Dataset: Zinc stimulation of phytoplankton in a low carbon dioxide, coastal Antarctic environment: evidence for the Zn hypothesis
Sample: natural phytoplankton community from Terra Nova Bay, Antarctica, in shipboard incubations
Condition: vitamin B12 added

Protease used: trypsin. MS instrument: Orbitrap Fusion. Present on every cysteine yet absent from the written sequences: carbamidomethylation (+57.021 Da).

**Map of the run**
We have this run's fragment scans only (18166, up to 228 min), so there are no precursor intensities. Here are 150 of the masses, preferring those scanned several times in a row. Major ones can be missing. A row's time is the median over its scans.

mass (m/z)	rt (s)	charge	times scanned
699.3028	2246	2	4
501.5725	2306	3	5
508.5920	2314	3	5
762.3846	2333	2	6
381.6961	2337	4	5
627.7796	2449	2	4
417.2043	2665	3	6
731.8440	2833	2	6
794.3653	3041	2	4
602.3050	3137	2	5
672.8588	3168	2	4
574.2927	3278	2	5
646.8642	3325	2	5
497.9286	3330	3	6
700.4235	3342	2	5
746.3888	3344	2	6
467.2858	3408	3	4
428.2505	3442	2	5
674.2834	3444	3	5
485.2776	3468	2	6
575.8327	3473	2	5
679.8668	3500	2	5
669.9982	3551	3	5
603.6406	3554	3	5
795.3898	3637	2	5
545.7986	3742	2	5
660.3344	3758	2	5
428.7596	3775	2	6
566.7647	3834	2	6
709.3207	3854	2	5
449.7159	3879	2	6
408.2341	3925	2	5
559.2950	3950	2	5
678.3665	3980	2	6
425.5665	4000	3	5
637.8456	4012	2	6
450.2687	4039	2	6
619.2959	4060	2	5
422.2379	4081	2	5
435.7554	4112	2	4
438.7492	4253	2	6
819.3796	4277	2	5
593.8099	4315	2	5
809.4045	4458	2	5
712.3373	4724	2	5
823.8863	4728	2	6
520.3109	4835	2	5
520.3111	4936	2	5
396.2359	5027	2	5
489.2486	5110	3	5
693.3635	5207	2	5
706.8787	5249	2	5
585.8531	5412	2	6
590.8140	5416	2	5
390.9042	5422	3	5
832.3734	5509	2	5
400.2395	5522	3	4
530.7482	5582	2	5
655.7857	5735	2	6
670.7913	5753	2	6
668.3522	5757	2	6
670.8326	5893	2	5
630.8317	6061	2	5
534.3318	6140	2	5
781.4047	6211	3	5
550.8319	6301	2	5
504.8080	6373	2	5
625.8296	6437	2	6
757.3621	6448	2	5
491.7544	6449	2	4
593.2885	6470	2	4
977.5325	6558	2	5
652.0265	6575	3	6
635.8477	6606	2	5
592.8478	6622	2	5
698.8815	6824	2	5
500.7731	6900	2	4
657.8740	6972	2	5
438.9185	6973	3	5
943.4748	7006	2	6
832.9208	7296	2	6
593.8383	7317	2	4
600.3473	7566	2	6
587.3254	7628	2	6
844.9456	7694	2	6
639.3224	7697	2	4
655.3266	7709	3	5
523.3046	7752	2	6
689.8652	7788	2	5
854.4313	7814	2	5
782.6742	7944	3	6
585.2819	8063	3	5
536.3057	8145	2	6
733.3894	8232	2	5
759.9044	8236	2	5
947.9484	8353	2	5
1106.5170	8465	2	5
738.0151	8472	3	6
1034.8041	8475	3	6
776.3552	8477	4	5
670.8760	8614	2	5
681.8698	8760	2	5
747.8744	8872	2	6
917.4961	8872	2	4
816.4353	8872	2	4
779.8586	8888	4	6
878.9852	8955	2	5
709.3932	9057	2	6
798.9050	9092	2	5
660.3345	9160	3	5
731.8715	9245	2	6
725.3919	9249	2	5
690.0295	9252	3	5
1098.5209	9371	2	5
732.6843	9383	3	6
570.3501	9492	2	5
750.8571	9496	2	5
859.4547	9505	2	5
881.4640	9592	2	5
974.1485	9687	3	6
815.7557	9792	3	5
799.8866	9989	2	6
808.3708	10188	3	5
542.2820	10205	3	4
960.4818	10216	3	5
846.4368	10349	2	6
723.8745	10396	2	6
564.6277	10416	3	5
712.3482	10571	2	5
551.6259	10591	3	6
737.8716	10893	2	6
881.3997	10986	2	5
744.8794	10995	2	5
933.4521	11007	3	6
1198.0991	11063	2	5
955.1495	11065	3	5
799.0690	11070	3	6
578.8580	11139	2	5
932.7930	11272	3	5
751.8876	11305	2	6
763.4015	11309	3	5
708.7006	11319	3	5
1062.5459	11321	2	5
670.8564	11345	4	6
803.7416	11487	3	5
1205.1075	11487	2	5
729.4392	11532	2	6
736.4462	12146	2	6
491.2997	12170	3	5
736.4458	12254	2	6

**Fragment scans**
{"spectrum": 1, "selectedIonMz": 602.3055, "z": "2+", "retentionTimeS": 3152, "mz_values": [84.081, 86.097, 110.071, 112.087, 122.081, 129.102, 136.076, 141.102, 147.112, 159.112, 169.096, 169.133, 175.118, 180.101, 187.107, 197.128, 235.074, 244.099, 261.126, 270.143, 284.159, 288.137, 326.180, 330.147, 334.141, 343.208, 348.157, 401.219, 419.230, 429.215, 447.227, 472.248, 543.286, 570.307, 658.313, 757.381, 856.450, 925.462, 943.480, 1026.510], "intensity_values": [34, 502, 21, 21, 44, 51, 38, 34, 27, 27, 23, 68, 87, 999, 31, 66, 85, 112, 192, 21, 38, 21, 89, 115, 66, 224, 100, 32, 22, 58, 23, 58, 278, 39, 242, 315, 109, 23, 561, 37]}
Annotated peaks: y1 +R = 175.118, y3 +PA = 343.208, y4 +E = 472.248, y5 +A = 543.286, y6 +D = 658.313, y7 +V = 757.381, y8 +V = 856.450, y9 +S = 943.480, b2 +IM(+15.99) = 261.126, b3 +S = 348.157, b4 +V = 447.227, y3-NH3 = 326.180, y9-H2O = 925.462, b2-CH4SO = 197.128, b3-CH4SO = 284.159, b3-H2O = 330.147, b4-H2O = 429.215, a4 = 419.230, prec-CH4SO++ = 570.307, int PA-CO = 141.102, int SV-CO = 159.112, int PA = 169.096, int SV = 187.107, int M(+15.99)S = 235.074, int M(+15.99)SV = 334.141, immonium L/I = 86.097, immonium R-NH3 = 112.087
Shortlist:
  IM(+15.99)SVVDAEPAR [99%]

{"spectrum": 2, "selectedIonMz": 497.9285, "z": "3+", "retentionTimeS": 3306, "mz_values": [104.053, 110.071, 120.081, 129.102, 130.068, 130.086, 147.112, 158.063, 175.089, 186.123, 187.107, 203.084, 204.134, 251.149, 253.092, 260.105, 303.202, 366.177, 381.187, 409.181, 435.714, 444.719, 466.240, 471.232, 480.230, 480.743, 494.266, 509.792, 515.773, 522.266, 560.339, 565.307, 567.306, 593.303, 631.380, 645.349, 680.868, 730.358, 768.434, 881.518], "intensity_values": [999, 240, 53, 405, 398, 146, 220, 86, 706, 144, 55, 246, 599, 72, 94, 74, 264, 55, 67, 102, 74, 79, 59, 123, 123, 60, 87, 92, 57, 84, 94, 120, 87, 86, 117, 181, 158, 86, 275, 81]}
Annotated peaks: y1 +K = 147.112, y2 +G = 204.134, y3 +V = 303.202, y6 +GTV = 560.339, y7 +A = 631.380, y8 +H = 768.434, y9 +I = 881.518, y10++ +H = 509.792, y11++ +D = 567.306, y13++ +GV = 645.349, y14++ +A = 680.868, b2 +MA = 203.084, b3 +G = 260.105, y1-H2O = 129.102, y1-NH3 = 130.086, y2-H2O = 186.123, y2-NH3 = 187.107, a2 = 175.089, int HI = 251.149, int DH = 253.092, int DHI = 366.177, int GVDH = 409.181, immonium M = 104.053, immonium H = 110.071
Shortlist:
  MAGVDHIHAGTVVGK [99%]

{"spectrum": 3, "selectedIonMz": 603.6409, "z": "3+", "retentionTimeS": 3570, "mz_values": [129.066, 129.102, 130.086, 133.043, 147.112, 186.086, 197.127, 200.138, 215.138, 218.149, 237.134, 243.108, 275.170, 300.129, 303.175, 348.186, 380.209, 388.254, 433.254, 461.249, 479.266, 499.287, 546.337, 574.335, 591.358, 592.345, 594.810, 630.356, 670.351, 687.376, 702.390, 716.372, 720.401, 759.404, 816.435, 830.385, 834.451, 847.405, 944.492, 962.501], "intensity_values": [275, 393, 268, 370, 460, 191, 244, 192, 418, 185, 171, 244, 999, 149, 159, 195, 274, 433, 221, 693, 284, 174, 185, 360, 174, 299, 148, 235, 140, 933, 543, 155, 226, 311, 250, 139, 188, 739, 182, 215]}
Annotated peaks: y1 +K = 147.112, y2 +A = 218.149, y3 +G = 275.170, y4 +I = 388.254, y6 +NQ = 630.356, y7 +G = 687.376, y8 +C = 847.405, b5 = 592.345, b6 +Q = 720.401, b8 +GG = 834.451, b9 +Q = 962.501, y1-H2O = 129.102, y1-NH3 = 130.086, y2-H2O = 200.138, y5-NH3 = 499.287, y7-NH3 = 670.351, y8-NH3 = 830.385, b4-H2O = 461.249, b5-H2O = 574.335, b6-H2O = 702.390, b7-H2O++ = 380.209, b8-H2O = 816.435, b9-H2O = 944.492, a2 = 215.138, int GA = 129.066, int QG = 186.086, int VH = 237.134, int NQ = 243.108, int GNQ = 300.129, immonium C(cam) = 133.043
Shortlist:
  EIVHIQGGQCGNQIGAK [50%]
  ELVHIQGGQCGNQIGAK [50%]
Mass alone cannot separate the I and L versions.

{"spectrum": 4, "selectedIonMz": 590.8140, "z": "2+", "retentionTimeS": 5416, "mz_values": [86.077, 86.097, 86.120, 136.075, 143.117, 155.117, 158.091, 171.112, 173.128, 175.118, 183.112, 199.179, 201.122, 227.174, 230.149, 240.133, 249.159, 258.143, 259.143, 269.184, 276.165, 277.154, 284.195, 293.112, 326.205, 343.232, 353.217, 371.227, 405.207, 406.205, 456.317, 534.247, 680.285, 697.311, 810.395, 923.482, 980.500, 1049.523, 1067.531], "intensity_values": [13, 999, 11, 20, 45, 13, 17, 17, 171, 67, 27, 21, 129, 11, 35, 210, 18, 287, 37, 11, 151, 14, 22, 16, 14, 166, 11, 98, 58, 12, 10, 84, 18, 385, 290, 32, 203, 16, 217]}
Annotated peaks: y1 +R = 175.118, y2 +T = 276.165, y3 +E = 405.207, y4 +E = 534.247, y5 +Y = 697.311, y6 +I = 810.395, y7 +L = 923.482, y8 +G = 980.500, y9 +S = 1067.531, b2 +IS = 201.122, b3 +G = 258.143, b4 +L = 371.227, y1-NH3 = 158.091, y5-NH3 = 680.285, y9-H2O = 1049.523, b2-H2O = 183.112, b3-H2O = 240.133, b4-H2O = 353.217, a2 = 173.128, a3 = 230.149, a4 = 343.232, int GL-CO = 143.117, int GL = 171.112, int LI-CO = 199.179, int LI = 227.174, int IY-CO = 249.159, int IY = 277.154, int GLI = 284.195, int YE = 293.112, immonium L/I = 86.097, immonium Y = 136.075
Shortlist:
  ISGLIYEETR [99%]

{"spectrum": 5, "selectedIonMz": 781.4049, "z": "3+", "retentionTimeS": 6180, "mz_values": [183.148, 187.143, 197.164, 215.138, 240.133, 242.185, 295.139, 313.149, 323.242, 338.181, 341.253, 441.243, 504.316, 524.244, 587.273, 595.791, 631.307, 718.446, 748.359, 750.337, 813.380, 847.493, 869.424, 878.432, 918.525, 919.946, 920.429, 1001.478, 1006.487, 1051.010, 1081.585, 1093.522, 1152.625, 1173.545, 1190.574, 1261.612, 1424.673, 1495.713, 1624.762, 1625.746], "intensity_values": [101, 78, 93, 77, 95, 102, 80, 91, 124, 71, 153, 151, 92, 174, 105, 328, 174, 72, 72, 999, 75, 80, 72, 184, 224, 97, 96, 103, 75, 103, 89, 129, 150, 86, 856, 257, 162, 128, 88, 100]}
Annotated peaks: y2 +RY = 338.181, y4 +GE = 524.244, y6 +PE = 750.337, y7 +K = 878.432, y8 +Q = 1006.487, y9 +S = 1093.522, y10 +P = 1190.574, y10++ = 595.791, y11 +A = 1261.612, y11++ = 631.307, y12 +Y = 1424.673, y13 +A = 1495.713, y13++ = 748.359, y14 +E = 1624.762, y15++ +I = 869.424, y16++ +T = 919.946, y17++ +Y = 1001.478, y18++ +V = 1051.010, b2 +KL = 242.185, b3 +V = 341.253, b4 +Y = 504.316, b6 +TI = 718.446, b7 +E = 847.493, b8 +A = 918.525, b9 +Y = 1081.585, b10 +A = 1152.625, y10-NH3 = 1173.545, y10-NH3++ = 587.273, b3-H2O = 323.242, int TI-CO = 187.143, int TI = 215.138, int PSQ-H2O = 295.139, int PSQ = 313.149, int PSQK = 441.243
Shortlist:
  KLVYTIEAYAPSQKPEGERY [99%]

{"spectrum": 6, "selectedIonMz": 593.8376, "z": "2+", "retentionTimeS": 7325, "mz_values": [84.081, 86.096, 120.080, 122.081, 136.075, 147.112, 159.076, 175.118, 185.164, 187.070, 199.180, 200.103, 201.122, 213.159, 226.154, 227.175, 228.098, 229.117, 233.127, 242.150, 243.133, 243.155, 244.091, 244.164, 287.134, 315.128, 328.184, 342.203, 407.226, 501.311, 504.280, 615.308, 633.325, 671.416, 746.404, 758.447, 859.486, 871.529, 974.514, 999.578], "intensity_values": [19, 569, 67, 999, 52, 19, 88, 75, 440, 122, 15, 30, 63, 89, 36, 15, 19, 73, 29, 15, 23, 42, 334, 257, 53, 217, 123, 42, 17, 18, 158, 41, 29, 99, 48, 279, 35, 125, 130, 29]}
Annotated peaks: y1 +K = 147.112, y2 +P = 244.164, y3 +Y = 407.226, y4 +P = 504.280, y5 +E = 633.325, y6 +I = 746.404, y7 +L = 859.486, y8 +D = 974.514, b2 +VI = 213.159, b3 +D = 328.184, y2-H2O = 226.154, y5-H2O = 615.308, a2 = 185.164, int LI-CO = 199.180, int ID-CO = 201.122, int LI = 227.175, int ID = 229.117, int IE = 243.133, int IDL = 342.203, immonium K-NH3 = 84.081, immonium L/I = 86.096, immonium Y = 136.075
Shortlist:
  VIDLIEPYPK [99%]

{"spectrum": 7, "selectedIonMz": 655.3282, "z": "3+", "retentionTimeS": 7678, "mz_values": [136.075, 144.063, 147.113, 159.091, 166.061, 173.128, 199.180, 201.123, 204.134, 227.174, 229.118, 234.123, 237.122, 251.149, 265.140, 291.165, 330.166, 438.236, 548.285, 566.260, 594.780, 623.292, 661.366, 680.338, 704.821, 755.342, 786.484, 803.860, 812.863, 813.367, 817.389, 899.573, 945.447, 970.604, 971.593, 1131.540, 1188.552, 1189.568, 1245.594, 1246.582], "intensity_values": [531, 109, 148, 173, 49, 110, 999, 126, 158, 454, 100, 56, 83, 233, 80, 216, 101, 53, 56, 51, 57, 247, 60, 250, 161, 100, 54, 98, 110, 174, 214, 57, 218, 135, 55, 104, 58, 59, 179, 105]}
Annotated peaks: y1 +K = 147.113, y2 +G = 204.134, y3 +S = 291.165, y4 +F = 438.236, y8 = 680.338, y9 +H = 817.389, y11 +GA = 945.447, y12 +W = 1131.540, y12++ = 566.260, y13 +G = 1188.552, y13++ = 594.780, y14 +G = 1245.594, y14++ = 623.292, y15++ +Y = 704.821, y16++ +T = 755.342, y17++ +D = 812.863, b2 +II = 227.174, y6-H2O = 548.285, y17-H2O++ = 803.860, a2 = 199.180, int ID-CO = 201.123, int ID = 229.118, int IDT = 330.166, immonium Y = 136.075, immonium W = 159.091, y17++ isotope = 813.367
Shortlist:
  IIIDTYGGWGAHGGGAFSGK [99%]

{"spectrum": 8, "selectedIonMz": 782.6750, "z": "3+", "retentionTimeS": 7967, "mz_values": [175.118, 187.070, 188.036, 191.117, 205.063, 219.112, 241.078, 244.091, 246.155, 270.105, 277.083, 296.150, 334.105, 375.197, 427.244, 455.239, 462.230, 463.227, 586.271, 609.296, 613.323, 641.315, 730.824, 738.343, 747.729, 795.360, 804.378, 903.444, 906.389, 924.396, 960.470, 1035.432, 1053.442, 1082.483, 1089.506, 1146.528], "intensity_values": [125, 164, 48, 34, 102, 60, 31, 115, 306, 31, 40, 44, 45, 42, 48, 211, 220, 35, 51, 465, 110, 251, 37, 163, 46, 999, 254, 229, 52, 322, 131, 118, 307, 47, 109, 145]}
Annotated peaks: y1 +R = 175.118, y2 +A = 246.155, y3 +E = 375.197, y4 +S = 462.230, y5 +F = 609.296, y6 +E = 738.343, y7 +G = 795.360, y8 +E = 924.396, y9 +E = 1053.442, b2 +AF = 219.112, b4 +VH = 455.239, b5 +W = 641.315, b6 +Y = 804.378, b7 +V = 903.444, b8 +G = 960.470, b9 +E = 1089.506, b10 +G = 1146.528, y5-H2O++ = 296.150, y8-H2O = 906.389, y9-H2O = 1035.432, a2 = 191.117, a4 = 427.244, a5 = 613.323, int GE = 187.070, int GM(+15.99) = 205.063, int GEG = 244.091, int M(+15.99)E = 277.083, int EGM(+15.99) = 334.105, int VHWY = 586.271
Shortlist:
  AFVHWYVGEGM(+15.99)EEGEFSEAR [99%]

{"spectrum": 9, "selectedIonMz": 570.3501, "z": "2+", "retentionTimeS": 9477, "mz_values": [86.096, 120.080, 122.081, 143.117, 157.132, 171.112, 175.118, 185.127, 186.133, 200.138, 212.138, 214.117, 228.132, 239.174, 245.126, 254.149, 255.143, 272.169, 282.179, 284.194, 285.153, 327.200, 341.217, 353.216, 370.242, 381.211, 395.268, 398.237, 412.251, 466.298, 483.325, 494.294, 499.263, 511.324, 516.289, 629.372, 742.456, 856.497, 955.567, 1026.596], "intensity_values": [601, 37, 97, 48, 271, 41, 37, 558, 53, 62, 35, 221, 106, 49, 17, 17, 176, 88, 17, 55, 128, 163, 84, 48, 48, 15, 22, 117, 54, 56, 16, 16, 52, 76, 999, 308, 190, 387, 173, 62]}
Annotated peaks: y1 +R = 175.118, y2 +P = 272.169, y4 +PF = 516.289, y5 +I = 629.372, y6 +L = 742.456, y7 +N = 856.497, y8 +V = 955.567, y9 +A = 1026.596, b2 +LA = 185.127, b3 +V = 284.194, b4 +N = 398.237, b5 +L = 511.324, y2-NH3 = 255.143, y4-NH3 = 499.263, b4-NH3 = 381.211, b5-NH3 = 494.294, a2 = 157.132, a4 = 370.242, a5 = 483.325, int AV-CO = 143.117, int AV = 171.112, int NL-CO = 200.138, int VN = 214.117, int NL = 228.132, int PF = 245.126, int AVN = 285.153, int VNL = 327.200, int NLI = 341.217, immonium L/I = 86.096, immonium F = 120.080, b2 isotope = 186.133
Shortlist:
  LAVNLIPFPR [99%]

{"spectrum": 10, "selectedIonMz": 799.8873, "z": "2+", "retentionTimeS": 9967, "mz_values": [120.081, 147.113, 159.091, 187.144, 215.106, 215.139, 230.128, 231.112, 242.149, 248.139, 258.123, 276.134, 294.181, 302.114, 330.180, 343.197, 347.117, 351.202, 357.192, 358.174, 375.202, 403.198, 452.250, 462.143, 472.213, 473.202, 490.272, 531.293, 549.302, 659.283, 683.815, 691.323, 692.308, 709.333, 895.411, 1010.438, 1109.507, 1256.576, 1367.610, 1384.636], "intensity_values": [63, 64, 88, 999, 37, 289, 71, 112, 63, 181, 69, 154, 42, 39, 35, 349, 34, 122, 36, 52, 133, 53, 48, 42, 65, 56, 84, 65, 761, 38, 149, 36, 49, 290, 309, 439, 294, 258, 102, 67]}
Annotated peaks: y1 +K = 147.113, y2 +F = 294.181, y3 +G = 351.202, y4 +T = 452.250, y5 +P = 549.302, y6 +C = 709.333, y7 +W = 895.411, y8 +D = 1010.438, y9 +V = 1109.507, y10 +F = 1256.576, y11 +Q = 1384.636, b2 +TI = 215.139, b3 +Q = 343.197, y5-H2O = 531.293, y6-H2O = 691.323, y6-NH3 = 692.308, y11-NH3 = 1367.610, y11-H2O++ = 683.815, a2 = 187.144, int IQ = 242.149, int QF-CO = 248.139, int QF = 276.134, int DW = 302.114, int WC = 347.117, int QFV = 375.202, int PTGF = 403.198, int DWC = 462.143, immonium F = 120.081, immonium W = 159.091
Shortlist:
  TIQFVDWCPTGFK [99%]

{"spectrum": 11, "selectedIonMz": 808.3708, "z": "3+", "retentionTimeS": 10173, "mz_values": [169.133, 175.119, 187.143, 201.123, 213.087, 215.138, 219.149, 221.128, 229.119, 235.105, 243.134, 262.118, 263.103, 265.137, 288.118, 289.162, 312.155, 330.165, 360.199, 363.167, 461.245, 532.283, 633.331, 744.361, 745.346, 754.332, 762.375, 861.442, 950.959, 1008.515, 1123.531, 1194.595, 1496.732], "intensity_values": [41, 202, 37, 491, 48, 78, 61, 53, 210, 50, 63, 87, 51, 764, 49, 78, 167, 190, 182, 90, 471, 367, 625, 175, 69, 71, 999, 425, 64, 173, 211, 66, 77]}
Annotated peaks: y1 +R = 175.119, y2 +N = 289.162, y3 +A = 360.199, y4 +T = 461.245, y5 +A = 532.283, y6 +T = 633.331, y7 +E = 762.375, y8 +V = 861.442, y9 +F = 1008.515, y10 +D = 1123.531, b2 +DI = 229.119, b3 +T = 330.165, b6 +FNY = 754.332, y7-H2O = 744.361, y7-NH3 = 745.346, b3-H2O = 312.155, a2 = 201.123, int IT-CO = 187.143, int IT = 215.138, int YA = 235.105, int FN = 262.118, int DF = 263.103, int DTA = 288.118, int TFN = 363.167
Shortlist:
  DITFNYASTDTADFVETATANR [99%]

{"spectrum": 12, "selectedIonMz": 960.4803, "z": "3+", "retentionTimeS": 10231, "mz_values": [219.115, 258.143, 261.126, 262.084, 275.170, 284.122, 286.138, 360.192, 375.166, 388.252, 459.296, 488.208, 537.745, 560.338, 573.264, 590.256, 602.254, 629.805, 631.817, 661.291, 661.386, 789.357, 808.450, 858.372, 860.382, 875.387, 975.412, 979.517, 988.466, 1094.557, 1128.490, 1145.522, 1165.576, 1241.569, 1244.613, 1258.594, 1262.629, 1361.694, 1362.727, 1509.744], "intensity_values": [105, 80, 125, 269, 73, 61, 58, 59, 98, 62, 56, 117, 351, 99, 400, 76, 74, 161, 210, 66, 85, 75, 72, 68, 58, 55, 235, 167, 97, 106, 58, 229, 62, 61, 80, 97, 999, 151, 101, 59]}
Annotated peaks: y2 +QK = 275.170, y3 +I = 388.252, y4 +A = 459.296, y5 +T = 560.338, y6 +T = 661.386, y7 +F = 808.450, y9 +GN = 979.517, y10 +D = 1094.557, y11 +A = 1165.576, y12 +P = 1262.629, y12++ = 631.817, y13 +V = 1361.694, b6 = 590.256, b7 +A = 661.291, b8 +Q = 789.357, b9 +A = 860.382, b10 +D = 975.412, b12 +VA = 1145.522, b13 +L = 1258.594, y2-NH3 = 258.143, y12-H2O = 1244.613, b12-NH3 = 1128.490, b13-NH3 = 1241.569, int LM(+15.99) = 261.126, int PAD = 284.122, int ADV = 286.138, int LM(+15.99)V = 360.192, int PADGNF = 602.254
Shortlist:
  NMISGSAQADVALLM(+15.99)VPADGNFTTAIQK [99%]

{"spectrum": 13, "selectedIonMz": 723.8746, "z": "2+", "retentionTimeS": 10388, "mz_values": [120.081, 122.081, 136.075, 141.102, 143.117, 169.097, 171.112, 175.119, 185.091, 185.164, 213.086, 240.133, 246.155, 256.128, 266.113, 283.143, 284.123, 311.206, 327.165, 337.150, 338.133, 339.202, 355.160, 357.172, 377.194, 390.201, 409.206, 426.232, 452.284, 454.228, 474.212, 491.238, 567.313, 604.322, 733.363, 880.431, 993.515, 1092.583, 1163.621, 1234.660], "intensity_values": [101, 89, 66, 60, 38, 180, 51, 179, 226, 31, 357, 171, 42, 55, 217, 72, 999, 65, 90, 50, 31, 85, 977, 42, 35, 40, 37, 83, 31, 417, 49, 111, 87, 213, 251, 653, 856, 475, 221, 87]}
Annotated peaks: y1 +R = 175.119, y2 +A = 246.155, y3 +M = 377.194, y4 +N = 491.238, y5 +I = 604.322, y6 +E = 733.363, y7 +F = 880.431, y8 +L = 993.515, y9 +V = 1092.583, y10 +A = 1163.621, y11 +A = 1234.660, b2 +DP = 213.086, b3 +A = 284.123, b4 +A = 355.160, b5 +V = 454.228, b6 +L = 567.313, y4-NH3 = 474.212, b3-H2O = 266.113, b4-H2O = 337.150, a2 = 185.091, a3 = 256.128, a4 = 327.165, a5 = 426.232, int PA-CO = 141.102, int AV-CO = 143.117, int PA = 169.097, int AV = 171.112, int PAA = 240.133, int PAAV = 339.202, int LFE = 390.201, int PAAVL = 452.284, immonium F = 120.081
Shortlist:
  DPAAVLFEINMAR [99%]

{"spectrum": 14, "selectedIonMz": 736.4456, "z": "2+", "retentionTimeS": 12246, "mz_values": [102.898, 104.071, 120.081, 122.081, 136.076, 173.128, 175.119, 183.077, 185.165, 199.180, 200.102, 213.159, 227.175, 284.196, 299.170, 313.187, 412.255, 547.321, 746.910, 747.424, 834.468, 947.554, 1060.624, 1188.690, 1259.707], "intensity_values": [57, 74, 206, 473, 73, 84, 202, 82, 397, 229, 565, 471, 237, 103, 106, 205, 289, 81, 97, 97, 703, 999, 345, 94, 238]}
Annotated peaks: y1 +R = 175.119, y5 = 547.321, y7 +SL = 747.424, y8 +S = 834.468, y9 +I = 947.554, y10 +I = 1060.624, y11 +Q = 1188.690, y12 +A = 1259.707, b2 +LV = 213.159, b3 +A = 284.196, b4 +Q = 412.255, a2 = 185.165, int II-CO = 199.180, int AQ = 200.102, int II = 227.175, int VAQ = 299.170, int AQI = 313.187
Shortlist:
  LVAQIISSLTASLR [80%]
  LVAQIISSITASLR [15%]
Mass alone cannot separate the I and L versions.

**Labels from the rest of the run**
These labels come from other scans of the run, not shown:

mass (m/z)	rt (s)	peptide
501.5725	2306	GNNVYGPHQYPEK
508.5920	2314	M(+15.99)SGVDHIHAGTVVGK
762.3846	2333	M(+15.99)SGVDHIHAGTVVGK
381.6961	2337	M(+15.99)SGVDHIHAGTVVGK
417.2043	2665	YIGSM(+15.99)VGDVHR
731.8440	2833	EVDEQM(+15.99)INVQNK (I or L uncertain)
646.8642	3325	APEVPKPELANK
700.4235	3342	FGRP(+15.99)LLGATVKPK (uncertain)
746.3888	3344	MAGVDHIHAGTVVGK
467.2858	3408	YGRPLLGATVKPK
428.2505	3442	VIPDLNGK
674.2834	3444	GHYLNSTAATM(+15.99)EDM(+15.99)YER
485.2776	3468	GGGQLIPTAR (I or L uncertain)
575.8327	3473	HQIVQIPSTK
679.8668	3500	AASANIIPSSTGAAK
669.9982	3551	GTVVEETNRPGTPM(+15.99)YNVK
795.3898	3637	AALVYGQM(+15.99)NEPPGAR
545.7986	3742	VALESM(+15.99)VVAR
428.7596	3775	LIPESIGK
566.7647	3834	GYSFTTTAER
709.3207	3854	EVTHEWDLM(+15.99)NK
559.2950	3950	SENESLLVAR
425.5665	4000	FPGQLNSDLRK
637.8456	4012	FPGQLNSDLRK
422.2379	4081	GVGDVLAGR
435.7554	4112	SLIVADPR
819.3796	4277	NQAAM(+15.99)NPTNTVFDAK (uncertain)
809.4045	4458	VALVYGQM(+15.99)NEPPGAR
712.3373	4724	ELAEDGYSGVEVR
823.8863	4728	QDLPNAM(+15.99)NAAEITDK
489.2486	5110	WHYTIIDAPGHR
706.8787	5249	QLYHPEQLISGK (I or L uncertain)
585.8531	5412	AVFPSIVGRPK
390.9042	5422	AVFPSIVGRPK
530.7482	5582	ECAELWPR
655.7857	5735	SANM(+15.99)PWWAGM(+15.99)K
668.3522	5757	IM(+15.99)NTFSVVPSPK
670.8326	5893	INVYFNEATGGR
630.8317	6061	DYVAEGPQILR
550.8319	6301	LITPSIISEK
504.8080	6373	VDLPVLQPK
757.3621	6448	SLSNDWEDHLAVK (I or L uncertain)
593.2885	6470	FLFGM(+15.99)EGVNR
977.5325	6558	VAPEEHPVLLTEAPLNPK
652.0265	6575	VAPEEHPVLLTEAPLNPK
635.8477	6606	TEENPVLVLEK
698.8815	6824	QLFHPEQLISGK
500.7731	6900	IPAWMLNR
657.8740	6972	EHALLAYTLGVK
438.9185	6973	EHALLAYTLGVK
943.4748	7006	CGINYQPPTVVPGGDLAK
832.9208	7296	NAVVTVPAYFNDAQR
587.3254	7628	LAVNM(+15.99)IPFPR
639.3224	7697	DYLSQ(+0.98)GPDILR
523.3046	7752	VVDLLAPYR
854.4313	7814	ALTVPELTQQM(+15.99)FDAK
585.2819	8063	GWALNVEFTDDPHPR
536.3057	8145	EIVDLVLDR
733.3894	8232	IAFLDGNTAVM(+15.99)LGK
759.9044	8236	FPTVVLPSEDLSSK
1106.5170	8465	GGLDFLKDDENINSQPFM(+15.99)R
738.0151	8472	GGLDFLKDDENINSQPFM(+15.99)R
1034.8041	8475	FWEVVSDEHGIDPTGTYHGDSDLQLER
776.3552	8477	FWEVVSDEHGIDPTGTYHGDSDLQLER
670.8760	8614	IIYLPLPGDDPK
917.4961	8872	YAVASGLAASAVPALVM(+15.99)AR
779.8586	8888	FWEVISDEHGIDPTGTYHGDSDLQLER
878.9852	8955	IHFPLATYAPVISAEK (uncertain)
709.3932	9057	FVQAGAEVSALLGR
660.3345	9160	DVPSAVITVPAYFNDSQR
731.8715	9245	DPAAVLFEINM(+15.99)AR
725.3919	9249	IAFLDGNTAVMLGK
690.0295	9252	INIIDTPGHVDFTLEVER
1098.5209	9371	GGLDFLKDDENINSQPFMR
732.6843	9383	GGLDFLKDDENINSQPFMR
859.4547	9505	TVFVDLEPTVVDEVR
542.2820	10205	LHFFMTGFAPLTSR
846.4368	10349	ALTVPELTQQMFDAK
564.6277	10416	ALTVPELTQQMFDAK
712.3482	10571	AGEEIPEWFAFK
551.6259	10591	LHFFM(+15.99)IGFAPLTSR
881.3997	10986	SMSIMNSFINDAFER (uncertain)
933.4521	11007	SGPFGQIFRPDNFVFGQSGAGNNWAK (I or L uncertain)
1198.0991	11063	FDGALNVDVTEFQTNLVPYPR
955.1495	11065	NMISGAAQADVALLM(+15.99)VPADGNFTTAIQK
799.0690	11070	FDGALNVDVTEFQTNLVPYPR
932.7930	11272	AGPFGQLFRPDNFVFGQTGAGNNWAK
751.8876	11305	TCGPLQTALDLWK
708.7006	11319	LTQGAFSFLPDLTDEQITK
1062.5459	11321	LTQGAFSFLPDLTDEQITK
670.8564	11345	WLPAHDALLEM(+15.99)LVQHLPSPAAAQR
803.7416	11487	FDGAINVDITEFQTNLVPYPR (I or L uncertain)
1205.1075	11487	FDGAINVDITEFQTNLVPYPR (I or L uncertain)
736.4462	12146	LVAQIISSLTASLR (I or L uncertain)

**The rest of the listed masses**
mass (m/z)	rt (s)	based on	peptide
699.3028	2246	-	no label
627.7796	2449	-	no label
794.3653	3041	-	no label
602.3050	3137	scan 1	IM(+15.99)SVVDAEPAR
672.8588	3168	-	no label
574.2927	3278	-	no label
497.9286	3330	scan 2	MAGVDHIHAGTVVGK
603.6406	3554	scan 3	EIVHIQGGQCGNQIGAK (I or L uncertain)
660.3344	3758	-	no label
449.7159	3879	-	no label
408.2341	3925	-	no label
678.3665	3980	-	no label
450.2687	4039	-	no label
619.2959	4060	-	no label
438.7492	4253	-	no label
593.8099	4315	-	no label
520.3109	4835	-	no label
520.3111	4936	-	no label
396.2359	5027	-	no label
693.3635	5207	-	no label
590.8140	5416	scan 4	ISGLIYEETR
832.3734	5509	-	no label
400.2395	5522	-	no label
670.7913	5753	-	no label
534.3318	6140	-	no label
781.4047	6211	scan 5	KLVYTIEAYAPSQKPEGERY
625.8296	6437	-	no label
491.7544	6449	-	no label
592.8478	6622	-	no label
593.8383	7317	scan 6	VIDLIEPYPK
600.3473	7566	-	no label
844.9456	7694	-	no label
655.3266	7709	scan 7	IIIDTYGGWGAHGGGAFSGK
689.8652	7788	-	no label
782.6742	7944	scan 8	AFVHWYVGEGM(+15.99)EEGEFSEAR
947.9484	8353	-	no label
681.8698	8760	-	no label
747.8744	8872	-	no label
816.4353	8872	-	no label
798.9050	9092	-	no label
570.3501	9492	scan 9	LAVNLIPFPR
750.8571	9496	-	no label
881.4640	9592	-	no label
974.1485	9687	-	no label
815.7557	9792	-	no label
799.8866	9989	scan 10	TIQFVDWCPTGFK
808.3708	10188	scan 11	DITFNYASTDTADFVETATANR
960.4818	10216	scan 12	NMISGSAQADVALLM(+15.99)VPADGNFTTAIQK
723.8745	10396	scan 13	DPAAVLFEINMAR
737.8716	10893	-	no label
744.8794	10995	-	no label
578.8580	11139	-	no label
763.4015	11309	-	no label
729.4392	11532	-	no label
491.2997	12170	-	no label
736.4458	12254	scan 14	LVAQIISSLTASLR (I or L uncertain)